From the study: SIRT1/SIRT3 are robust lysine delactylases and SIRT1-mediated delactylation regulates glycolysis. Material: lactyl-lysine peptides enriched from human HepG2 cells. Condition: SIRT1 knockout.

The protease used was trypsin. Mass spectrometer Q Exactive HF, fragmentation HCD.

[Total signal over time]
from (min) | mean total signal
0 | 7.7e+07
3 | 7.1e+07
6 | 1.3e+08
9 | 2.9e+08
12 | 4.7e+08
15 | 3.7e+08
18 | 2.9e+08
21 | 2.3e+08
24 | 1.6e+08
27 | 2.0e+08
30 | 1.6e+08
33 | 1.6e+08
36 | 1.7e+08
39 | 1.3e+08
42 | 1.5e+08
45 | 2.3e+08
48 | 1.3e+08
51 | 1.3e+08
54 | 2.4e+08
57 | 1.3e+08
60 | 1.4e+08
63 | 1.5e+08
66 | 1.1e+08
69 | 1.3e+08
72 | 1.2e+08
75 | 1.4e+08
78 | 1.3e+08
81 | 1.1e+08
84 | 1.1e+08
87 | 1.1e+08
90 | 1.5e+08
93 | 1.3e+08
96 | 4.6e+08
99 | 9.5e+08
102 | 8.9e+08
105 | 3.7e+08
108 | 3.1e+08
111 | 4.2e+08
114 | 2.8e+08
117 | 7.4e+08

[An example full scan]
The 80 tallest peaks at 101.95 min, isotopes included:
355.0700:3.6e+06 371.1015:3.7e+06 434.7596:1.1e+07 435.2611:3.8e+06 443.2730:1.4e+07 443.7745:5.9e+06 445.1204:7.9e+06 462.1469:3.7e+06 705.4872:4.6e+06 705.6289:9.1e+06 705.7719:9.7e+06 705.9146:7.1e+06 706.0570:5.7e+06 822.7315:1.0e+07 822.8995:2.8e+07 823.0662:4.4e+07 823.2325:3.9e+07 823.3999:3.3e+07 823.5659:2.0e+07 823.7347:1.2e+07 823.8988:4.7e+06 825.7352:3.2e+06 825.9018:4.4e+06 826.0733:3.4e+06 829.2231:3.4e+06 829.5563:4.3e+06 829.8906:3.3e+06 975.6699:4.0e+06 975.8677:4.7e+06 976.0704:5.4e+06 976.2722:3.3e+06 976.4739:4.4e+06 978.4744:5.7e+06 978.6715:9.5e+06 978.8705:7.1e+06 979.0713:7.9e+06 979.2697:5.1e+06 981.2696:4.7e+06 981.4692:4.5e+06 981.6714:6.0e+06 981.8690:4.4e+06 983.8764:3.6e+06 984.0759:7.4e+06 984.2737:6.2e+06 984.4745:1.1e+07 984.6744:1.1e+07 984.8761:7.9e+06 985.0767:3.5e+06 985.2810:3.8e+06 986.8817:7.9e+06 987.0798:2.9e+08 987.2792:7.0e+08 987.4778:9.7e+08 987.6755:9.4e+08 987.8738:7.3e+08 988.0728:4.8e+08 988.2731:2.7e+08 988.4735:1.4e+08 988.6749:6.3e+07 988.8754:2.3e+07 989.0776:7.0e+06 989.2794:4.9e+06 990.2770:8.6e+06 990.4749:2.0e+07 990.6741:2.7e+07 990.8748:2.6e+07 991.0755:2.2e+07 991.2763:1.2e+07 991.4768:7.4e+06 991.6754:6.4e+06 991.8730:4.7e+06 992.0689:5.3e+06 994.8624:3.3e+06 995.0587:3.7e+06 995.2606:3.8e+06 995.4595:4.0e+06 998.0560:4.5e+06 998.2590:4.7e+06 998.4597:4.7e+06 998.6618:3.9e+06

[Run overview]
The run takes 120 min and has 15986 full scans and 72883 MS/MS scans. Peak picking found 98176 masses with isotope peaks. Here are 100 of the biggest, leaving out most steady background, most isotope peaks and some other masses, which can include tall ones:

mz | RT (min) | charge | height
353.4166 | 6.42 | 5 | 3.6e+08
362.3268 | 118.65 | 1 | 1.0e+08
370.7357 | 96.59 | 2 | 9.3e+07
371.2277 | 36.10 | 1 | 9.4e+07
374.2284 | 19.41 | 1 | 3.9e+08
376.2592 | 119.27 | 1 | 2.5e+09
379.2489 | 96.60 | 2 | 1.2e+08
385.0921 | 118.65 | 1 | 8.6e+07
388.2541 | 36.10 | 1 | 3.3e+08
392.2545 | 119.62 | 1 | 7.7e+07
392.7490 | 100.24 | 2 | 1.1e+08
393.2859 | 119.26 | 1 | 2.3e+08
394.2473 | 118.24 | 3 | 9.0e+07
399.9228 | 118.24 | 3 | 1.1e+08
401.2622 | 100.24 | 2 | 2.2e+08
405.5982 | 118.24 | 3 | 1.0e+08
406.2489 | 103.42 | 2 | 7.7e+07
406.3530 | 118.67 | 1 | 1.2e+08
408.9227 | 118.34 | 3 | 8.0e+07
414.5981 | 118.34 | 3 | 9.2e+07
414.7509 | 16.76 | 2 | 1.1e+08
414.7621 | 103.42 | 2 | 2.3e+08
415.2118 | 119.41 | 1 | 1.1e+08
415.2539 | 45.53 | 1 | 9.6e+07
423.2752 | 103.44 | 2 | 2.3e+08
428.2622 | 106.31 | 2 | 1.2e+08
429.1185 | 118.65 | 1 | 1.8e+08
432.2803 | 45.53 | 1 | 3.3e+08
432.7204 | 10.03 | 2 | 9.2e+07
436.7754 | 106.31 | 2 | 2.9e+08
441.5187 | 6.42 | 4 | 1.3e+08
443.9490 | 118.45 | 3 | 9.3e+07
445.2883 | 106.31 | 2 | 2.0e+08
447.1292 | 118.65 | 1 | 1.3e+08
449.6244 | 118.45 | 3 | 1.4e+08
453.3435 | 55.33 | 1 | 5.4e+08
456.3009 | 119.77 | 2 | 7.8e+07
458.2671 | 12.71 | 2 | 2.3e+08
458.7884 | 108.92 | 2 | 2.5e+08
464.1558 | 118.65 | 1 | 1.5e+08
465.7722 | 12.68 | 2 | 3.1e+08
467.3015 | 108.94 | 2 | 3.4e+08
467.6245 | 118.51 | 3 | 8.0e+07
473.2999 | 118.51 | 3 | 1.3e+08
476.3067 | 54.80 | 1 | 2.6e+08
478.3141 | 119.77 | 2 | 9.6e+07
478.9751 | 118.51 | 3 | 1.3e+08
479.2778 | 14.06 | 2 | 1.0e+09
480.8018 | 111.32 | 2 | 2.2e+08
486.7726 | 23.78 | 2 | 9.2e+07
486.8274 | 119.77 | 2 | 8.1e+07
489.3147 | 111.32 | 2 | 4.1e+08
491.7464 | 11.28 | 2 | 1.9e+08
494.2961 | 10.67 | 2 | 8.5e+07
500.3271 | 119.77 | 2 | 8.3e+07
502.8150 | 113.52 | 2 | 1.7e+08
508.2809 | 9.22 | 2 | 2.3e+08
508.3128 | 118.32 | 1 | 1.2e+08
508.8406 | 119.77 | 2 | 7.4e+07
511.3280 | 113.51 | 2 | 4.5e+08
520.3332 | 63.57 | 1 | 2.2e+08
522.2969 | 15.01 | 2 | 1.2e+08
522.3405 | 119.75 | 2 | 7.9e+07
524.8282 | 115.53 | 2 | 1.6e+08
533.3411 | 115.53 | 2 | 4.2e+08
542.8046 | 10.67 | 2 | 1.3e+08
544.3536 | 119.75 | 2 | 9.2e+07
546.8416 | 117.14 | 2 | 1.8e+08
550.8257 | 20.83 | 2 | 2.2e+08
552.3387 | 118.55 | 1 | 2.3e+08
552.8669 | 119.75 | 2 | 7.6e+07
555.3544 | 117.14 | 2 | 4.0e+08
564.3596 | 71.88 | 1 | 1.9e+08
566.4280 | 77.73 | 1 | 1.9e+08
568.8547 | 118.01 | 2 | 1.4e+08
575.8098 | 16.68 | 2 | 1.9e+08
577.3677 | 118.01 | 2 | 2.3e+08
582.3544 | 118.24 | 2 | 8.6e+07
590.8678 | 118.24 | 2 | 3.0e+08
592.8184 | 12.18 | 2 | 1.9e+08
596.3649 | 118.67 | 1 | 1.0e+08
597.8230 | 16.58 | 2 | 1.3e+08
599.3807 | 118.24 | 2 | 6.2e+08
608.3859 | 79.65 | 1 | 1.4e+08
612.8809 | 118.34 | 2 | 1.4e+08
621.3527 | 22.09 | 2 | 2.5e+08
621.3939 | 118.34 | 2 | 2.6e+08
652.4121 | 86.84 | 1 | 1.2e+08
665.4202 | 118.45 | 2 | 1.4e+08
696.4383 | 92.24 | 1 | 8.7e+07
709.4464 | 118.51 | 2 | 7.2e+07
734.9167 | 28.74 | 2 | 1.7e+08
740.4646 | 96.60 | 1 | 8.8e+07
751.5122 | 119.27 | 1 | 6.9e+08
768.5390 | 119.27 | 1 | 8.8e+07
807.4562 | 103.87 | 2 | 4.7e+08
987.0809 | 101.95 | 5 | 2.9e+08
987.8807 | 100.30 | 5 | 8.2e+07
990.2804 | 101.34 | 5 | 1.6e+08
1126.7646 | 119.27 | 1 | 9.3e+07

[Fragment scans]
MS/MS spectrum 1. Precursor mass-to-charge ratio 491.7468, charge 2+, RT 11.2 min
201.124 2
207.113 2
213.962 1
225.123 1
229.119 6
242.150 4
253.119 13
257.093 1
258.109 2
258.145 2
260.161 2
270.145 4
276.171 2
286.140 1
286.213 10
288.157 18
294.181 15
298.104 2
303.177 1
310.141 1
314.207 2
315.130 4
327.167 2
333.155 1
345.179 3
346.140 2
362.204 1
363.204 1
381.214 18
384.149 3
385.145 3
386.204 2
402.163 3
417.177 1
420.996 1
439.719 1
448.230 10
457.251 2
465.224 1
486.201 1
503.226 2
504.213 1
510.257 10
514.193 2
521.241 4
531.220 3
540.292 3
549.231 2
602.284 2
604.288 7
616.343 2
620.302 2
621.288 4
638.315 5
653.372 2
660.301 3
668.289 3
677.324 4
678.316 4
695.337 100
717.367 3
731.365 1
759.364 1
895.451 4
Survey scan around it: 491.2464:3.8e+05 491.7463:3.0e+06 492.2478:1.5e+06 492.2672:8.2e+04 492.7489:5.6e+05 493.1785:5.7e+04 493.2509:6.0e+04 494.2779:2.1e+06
Assignments: 294.181 is y2 +FK; 381.214 is y3 +S; 510.257 is y4 +E; 638.315 is y5 +Q; 695.337 is y6 +G; 895.451 is y7 +K(lac); 448.230 is y7(2+); 288.157 is b2 +SK(lac); 345.179 is b3 +G; 602.284 is b5 +QE; 276.171 is y2-H2O; 363.204 is y3-H2O; 620.302 is y5-H2O; 621.288 is y5-NH3; 677.324 is y6-H2O; 678.316 is y6-NH3; 439.719 is y7-NH3(2+); 270.145 is b2-H2O; 327.167 is b3-H2O; 260.161 is a2; 258.109 is internal QE; 258.145 is internal K(lac)G; 315.130 is internal GQE; 386.204 is internal K(lac)GQ; 402.163 is internal GQES
Putative peptide: SK(lac)GQESFK
Certainty: 75%
Close rivals: other (prob. 25%)
From: Nucleophosmin (NPM1, P06748), if the peptide is right

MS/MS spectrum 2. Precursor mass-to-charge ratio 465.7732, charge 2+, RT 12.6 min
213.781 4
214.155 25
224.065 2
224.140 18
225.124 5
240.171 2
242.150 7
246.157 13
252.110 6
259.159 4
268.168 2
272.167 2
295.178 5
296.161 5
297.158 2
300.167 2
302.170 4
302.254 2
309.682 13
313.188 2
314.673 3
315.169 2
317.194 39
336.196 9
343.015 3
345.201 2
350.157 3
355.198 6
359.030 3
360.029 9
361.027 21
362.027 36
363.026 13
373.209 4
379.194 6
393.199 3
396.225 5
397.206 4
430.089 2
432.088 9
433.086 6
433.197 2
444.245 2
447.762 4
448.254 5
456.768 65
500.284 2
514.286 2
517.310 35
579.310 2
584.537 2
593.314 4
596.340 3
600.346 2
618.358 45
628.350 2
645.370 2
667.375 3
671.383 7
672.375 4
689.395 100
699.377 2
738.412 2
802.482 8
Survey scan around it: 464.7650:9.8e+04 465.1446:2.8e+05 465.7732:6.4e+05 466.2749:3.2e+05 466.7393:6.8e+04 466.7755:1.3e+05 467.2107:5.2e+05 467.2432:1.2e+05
Assignments: 246.157 is y2 +AR; 317.194 is y3 +A; 517.310 is y4 +K(lac); 259.159 is y4(2+); 618.358 is y5 +T; 309.682 is y5(2+); 689.395 is y6 +A; 345.201 is y6(2+); 802.482 is y7 +L; 242.150 is b2 +QL; 313.188 is b3 +A; 300.167 is y3-NH3; 500.284 is y4-NH3; 600.346 is y5-H2O; 671.383 is y6-H2O; 672.375 is y6-NH3; 336.196 is y6-H2O(2+); 224.140 is b2-H2O; 225.124 is b2-NH3; 295.178 is b3-H2O; 296.161 is b3-NH3; 396.225 is b4-H2O; 397.206 is b4-NH3; 596.340 is b5-H2O; 667.375 is b6-H2O; 738.412 is b7-H2O; 214.155 is a2; 456.768 is precursor-H2O(2+); 302.170 is internal TK(lac); 355.198 is internal ATK(lac)-H2O; 373.209 is internal ATK(lac); 444.245 is internal ATK(lac)A
Putative peptide: QLATK(lac)AAR
Certainty: 75%
Close rivals: other (prob. 25%)
From: Histone H3.3 (H3-3A, P84243) (or a close relative), if the peptide is right

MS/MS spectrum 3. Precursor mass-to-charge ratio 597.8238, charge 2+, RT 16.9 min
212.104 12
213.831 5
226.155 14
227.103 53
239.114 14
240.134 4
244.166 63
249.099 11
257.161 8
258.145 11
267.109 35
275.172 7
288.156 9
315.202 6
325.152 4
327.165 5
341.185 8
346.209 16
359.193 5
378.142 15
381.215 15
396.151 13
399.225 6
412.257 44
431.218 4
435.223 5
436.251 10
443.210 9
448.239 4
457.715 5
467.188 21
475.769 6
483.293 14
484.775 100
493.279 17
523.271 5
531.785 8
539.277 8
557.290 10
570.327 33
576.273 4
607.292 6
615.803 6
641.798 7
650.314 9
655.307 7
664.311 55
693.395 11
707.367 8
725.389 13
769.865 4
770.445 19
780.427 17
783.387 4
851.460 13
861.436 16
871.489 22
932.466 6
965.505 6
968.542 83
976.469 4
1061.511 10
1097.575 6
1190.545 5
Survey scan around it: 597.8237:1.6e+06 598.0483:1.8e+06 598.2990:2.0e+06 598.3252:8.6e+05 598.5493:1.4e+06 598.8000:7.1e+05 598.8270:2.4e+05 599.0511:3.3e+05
Assignments: 244.166 is y2 +PK; 315.202 is y3 +A; 412.257 is y4 +P; 483.293 is y5 +A; 570.327 is y6 +S; 770.445 is y7 +K(lac); 871.489 is y8 +T; 436.251 is y8(2+); 968.542 is y9 +P; 484.775 is y9(2+); 1097.575 is y10 +E; 227.103 is b2 +PE; 783.387 is b7; 226.155 is y2-H2O; 475.769 is y9-H2O(2+); 240.134 is internal APA; 288.156 is internal K(lac)S; 327.165 is internal SAPA; 341.185 is internal K(lac)SA-H2O; 359.193 is internal K(lac)SA; 381.215 is internal PTK(lac)-H2O; 399.225 is internal PTK(lac); 557.290 is internal PTK(lac)SA
Putative peptide: PEPTK(lac)SAPAPK
Certainty: 75%
Close rivals: other (prob. 25%)
From: Histone H2B type 1-D (H2BC5, P58876), if the peptide is right

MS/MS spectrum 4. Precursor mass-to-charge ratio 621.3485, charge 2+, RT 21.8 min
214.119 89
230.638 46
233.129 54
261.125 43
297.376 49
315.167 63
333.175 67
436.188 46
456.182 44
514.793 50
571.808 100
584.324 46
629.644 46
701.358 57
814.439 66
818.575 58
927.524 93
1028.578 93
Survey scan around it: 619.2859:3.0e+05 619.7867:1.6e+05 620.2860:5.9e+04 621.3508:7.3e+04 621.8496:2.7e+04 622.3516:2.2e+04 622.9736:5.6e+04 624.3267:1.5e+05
Assignments: 333.175 is y3 +GEK; 701.358 is y6 +RPD; 814.439 is y7 +I; 927.524 is y8 +L; 1028.578 is y9 +T; 514.793 is y9(2+); 571.808 is y10(2+) +N; 214.119 is b2 +VN; 315.167 is b3 +T
Putative peptide: VNTLIRPDGEK
Certainty: 99%
Close rivals: none close
From: Large ribosomal subunit protein uL23 (RPL23A, P62750)

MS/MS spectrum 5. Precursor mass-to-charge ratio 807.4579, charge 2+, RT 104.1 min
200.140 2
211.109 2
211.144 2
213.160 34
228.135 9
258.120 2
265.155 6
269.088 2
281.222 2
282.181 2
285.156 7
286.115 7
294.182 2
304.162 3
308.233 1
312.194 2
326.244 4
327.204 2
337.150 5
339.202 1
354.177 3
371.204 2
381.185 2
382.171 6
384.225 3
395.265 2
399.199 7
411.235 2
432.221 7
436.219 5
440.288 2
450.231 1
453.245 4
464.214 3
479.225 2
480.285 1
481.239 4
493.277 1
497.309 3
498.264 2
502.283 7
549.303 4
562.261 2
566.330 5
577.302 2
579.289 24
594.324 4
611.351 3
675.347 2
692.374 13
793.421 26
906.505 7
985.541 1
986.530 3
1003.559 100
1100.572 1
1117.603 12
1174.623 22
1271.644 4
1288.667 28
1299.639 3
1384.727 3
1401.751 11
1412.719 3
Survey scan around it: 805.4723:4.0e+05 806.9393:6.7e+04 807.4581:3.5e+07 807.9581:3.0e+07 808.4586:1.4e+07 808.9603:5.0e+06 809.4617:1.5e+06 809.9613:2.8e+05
Assignments: 304.162 is y2 +ER; 432.221 is y3 +Q; 579.289 is y4 +F; 692.374 is y5 +I; 793.421 is y6 +T; 906.505 is y7 +I; 1003.559 is y8 +P; 502.283 is y8(2+); 1117.603 is y9 +N; 1174.623 is y10 +G; 1288.667 is y11 +N; 1401.751 is y12 +I; 213.160 is b2 +LV; 326.244 is b3 +I; 440.288 is b4 +N; 497.309 is b5 +G; 611.351 is b6 +N; 562.261 is y4-NH3; 675.347 is y5-NH3; 985.541 is y8-H2O; 986.530 is y8-NH3; 493.277 is y8-H2O(2+); 1100.572 is y9-NH3; 1271.644 is y11-NH3; 1384.727 is y12-NH3; 308.233 is b3-H2O; 480.285 is b5-NH3; 594.324 is b6-NH3; 200.140 is internal IN-CO; 211.144 is internal PI; 228.135 is internal IN; 285.156 is internal ING; 286.115 is internal NGN; 294.182 is internal PIT-H2O; 312.194 is internal PIT; 327.204 is internal VIN; 384.225 is internal VING; 399.199 is internal INGN
Putative peptide: LVINGNPITIFQER
Certainty: 99%
Close rivals: none close
From: Glyceraldehyde-3-phosphate dehydrogenase (GAPDH, P04406)

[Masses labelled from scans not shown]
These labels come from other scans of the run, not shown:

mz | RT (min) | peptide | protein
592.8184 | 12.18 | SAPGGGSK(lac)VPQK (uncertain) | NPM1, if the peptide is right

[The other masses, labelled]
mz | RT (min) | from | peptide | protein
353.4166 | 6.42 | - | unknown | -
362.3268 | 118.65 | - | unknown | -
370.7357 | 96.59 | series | likely an ethoxylated polymer, in a series 44.026 Da apart in neutral mass | -
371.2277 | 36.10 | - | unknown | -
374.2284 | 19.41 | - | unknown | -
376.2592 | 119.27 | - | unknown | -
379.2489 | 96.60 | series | likely an ethoxylated polymer, in a series 44.026 Da apart in neutral mass | -
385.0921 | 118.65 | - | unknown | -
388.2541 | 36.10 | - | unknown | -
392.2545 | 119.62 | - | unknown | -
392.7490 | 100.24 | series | likely an ethoxylated polymer, in a series 44.026 Da apart in neutral mass | -
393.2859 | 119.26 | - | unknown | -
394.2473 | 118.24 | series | likely an ethoxylated polymer, in a series 44.026 Da apart in neutral mass | -
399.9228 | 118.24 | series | likely an ethoxylated polymer, in a series 44.026 Da apart in neutral mass | -
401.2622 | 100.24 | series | likely an ethoxylated polymer, in a series 44.026 Da apart in neutral mass | -
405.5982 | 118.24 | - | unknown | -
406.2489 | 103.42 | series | likely an ethoxylated polymer, in a series 44.026 Da apart in neutral mass | -
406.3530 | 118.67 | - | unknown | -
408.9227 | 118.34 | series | likely an ethoxylated polymer, in a series 44.026 Da apart in neutral mass | -
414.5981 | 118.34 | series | likely an ethoxylated polymer, in a series 44.026 Da apart in neutral mass | -
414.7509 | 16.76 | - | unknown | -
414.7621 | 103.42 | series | likely an ethoxylated polymer, in a series 44.026 Da apart in neutral mass | -
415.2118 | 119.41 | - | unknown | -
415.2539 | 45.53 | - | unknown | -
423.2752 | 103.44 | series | likely an ethoxylated polymer, in a series 44.026 Da apart in neutral mass | -
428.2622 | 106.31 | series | likely an ethoxylated polymer, in a series 44.026 Da apart in neutral mass | -
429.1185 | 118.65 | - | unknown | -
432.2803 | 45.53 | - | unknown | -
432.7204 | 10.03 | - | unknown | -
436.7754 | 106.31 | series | likely an ethoxylated polymer, in a series 44.026 Da apart in neutral mass | -
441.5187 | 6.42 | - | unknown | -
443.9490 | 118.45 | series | likely an ethoxylated polymer, in a series 44.026 Da apart in neutral mass | -
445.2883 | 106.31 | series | likely an ethoxylated polymer, in a series 44.026 Da apart in neutral mass | -
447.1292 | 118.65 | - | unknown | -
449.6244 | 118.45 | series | likely an ethoxylated polymer, in a series 44.026 Da apart in neutral mass | -
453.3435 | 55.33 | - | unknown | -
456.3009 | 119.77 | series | likely an ethoxylated polymer, in a series 44.026 Da apart in neutral mass | -
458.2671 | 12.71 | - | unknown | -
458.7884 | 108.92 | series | likely an ethoxylated polymer, in a series 44.026 Da apart in neutral mass | -
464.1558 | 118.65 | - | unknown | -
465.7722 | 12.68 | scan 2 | QLATK(lac)AAR (uncertain) | H3-3A (or a close relative), if the peptide is right
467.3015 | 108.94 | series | likely an ethoxylated polymer, in a series 44.026 Da apart in neutral mass | -
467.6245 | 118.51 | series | likely an ethoxylated polymer, in a series 44.026 Da apart in neutral mass | -
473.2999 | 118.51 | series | likely an ethoxylated polymer, in a series 44.026 Da apart in neutral mass | -
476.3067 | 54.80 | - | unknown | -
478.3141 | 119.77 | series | likely an ethoxylated polymer, in a series 44.026 Da apart in neutral mass | -
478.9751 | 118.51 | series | likely an ethoxylated polymer, in a series 44.026 Da apart in neutral mass | -
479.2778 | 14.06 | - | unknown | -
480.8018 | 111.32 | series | likely an ethoxylated polymer, in a series 44.026 Da apart in neutral mass | -
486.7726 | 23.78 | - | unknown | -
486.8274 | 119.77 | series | likely an ethoxylated polymer, in a series 44.026 Da apart in neutral mass | -
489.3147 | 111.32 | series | likely an ethoxylated polymer, in a series 44.026 Da apart in neutral mass | -
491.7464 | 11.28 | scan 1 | SK(lac)GQESFK (uncertain) | NPM1, if the peptide is right
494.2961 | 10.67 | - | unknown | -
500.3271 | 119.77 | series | likely an ethoxylated polymer, in a series 44.026 Da apart in neutral mass | -
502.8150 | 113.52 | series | likely an ethoxylated polymer, in a series 44.026 Da apart in neutral mass | -
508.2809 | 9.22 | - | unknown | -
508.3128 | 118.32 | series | likely an ethoxylated polymer, in a series 44.026 Da apart in neutral mass | -
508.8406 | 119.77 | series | likely an ethoxylated polymer, in a series 44.026 Da apart in neutral mass | -
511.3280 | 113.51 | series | likely an ethoxylated polymer, in a series 44.026 Da apart in neutral mass | -
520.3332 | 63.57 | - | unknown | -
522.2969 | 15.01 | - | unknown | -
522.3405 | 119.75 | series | likely an ethoxylated polymer, in a series 44.026 Da apart in neutral mass | -
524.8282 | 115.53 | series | likely an ethoxylated polymer, in a series 44.026 Da apart in neutral mass | -
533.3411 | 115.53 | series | likely an ethoxylated polymer, in a series 44.026 Da apart in neutral mass | -
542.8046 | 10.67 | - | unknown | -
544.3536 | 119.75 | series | likely an ethoxylated polymer, in a series 44.026 Da apart in neutral mass | -
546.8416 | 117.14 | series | likely an ethoxylated polymer, in a series 44.026 Da apart in neutral mass | -
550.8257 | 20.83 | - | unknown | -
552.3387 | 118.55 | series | likely an ethoxylated polymer, in a series 44.026 Da apart in neutral mass | -
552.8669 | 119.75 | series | likely an ethoxylated polymer, in a series 44.026 Da apart in neutral mass | -
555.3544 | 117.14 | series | likely an ethoxylated polymer, in a series 44.026 Da apart in neutral mass | -
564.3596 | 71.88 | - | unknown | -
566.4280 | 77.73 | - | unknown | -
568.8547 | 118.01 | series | likely an ethoxylated polymer, in a series 44.026 Da apart in neutral mass | -
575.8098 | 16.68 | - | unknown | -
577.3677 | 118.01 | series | likely an ethoxylated polymer, in a series 44.026 Da apart in neutral mass | -
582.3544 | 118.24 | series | likely an ethoxylated polymer, in a series 44.026 Da apart in neutral mass | -
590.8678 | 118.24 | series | likely an ethoxylated polymer, in a series 44.026 Da apart in neutral mass | -
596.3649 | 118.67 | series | likely an ethoxylated polymer, in a series 44.026 Da apart in neutral mass | -
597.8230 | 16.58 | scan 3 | PEPTK(lac)SAPAPK (uncertain) | H2BC5, if the peptide is right
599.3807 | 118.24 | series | likely an ethoxylated polymer, in a series 44.026 Da apart in neutral mass | -
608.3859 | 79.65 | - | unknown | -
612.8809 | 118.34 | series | likely an ethoxylated polymer, in a series 44.026 Da apart in neutral mass | -
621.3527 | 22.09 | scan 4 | VNTLIRPDGEK | RPL23A
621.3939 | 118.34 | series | likely an ethoxylated polymer, in a series 44.026 Da apart in neutral mass | -
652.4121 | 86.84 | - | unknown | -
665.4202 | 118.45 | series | likely an ethoxylated polymer, in a series 44.026 Da apart in neutral mass | -
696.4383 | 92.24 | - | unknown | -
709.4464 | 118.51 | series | likely an ethoxylated polymer, in a series 44.026 Da apart in neutral mass | -
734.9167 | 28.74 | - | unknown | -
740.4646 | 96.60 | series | likely an ethoxylated polymer, in a series 44.026 Da apart in neutral mass | -
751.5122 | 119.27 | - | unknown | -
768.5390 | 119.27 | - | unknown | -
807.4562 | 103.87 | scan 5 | LVINGNPITIFQER | GAPDH
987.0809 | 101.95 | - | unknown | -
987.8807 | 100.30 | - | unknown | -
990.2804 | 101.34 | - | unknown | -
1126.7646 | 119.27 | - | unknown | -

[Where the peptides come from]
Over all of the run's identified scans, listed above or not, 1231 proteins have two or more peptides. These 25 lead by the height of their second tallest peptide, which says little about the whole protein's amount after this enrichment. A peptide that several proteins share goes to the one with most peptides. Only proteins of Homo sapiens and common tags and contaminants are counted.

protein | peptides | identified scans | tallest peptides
Nucleophosmin (NPM1, P06748) | 19 | 35 | 1.9e+08 1.9e+08 6.1e+07
Nucleolin (NCL, P19338) | 28 | 34 | 4.9e+07 4.8e+07 4.0e+07
Nuclear ubiquitous casein and cyclin-dependent kinase substrate 1 (NUCKS1, Q9H1E3) | 9 | 10 | 2.5e+07 2.4e+07 1.7e+07
Lupus La protein (SSB, P05455) | 13 | 15 | 2.6e+07 2.1e+07 1.1e+06
Cysteine and glycine-rich protein 1 (CSRP1, P21291) | 6 | 12 | 6.4e+07 1.9e+07 3.4e+06
Probable ATP-dependent RNA helicase DDX5 (DDX5, P17844) | 11 | 13 | 1.9e+07 1.8e+07 1.0e+07
Actin, cytoplasmic 2 (ACTG1, P63261) | 18 | 28 | 2.5e+07 1.6e+07 8.6e+06
Splicing factor, proline- and glutamine-rich (SFPQ, P23246) | 16 | 22 | 2.1e+07 1.6e+07 9.7e+05
Histone H2AX (H2AX, P16104) | 6 | 13 | 1.8e+07 1.4e+07 6.0e+06
Histone H3.3 (H3-3A, P84243) | 6 | 11 | 3.1e+08 1.4e+07 6.0e+06
Nucleolar and coiled-body phosphoprotein 1 (NOLC1, Q14978) | 37 | 52 | 1.6e+07 1.2e+07 8.9e+06
Zinc finger Ran-binding domain-containing protein 2 (ZRANB2, O95218) | 7 | 8 | 1.2e+07 9.9e+06 5.3e+05
Histone H4 (H4C1, P62805) | 8 | 34 | 1.2e+07 9.5e+06 8.0e+06
Glyceraldehyde-3-phosphate dehydrogenase (GAPDH, P04406) | 19 | 47 | 4.7e+08 9.1e+06 8.0e+06
Telomerase RNA component interacting RNase (TRIR, Q9BQ61) | 5 | 5 | 1.2e+07 9.1e+06 6.1e+06
Metastasis-associated protein MTA2 (MTA2, O94776) | 14 | 32 | 2.5e+07 8.8e+06 6.0e+06
Large ribosomal subunit protein uL23 (RPL23A, P62750) | 5 | 5 | 2.5e+08 8.7e+06 9.0e+05
Histone H2B type 1-D (H2BC5, P58876) | 9 | 19 | 5.5e+08 8.6e+06 7.7e+06
Probable ATP-dependent RNA helicase DDX46 (DDX46, Q7L014) | 10 | 12 | 1.0e+07 8.5e+06 6.8e+06
Neuroblast differentiation-associated protein AHNAK (AHNAK, Q09666) | 100 | 138 | 9.6e+06 8.1e+06 6.9e+06
Large ribosomal subunit protein eL14 (RPL14, P50914) | 8 | 8 | 1.5e+07 8.1e+06 2.0e+06
Small acidic protein (SMAP, O00193) | 3 | 14 | 1.1e+07 7.6e+06 5.7e+05
Leydig cell tumor 10 kDa protein homolog (C19orf53, Q9UNZ5) | 5 | 12 | 8.8e+06 7.6e+06 1.9e+06
DNA-dependent protein kinase catalytic subunit (PRKDC, P78527) | 19 | 24 | 2.1e+07 7.4e+06 4.3e+05
Chromobox protein homolog 3 (CBX3, Q13185) | 4 | 20 | 4.3e+07 7.4e+06 4.1e+06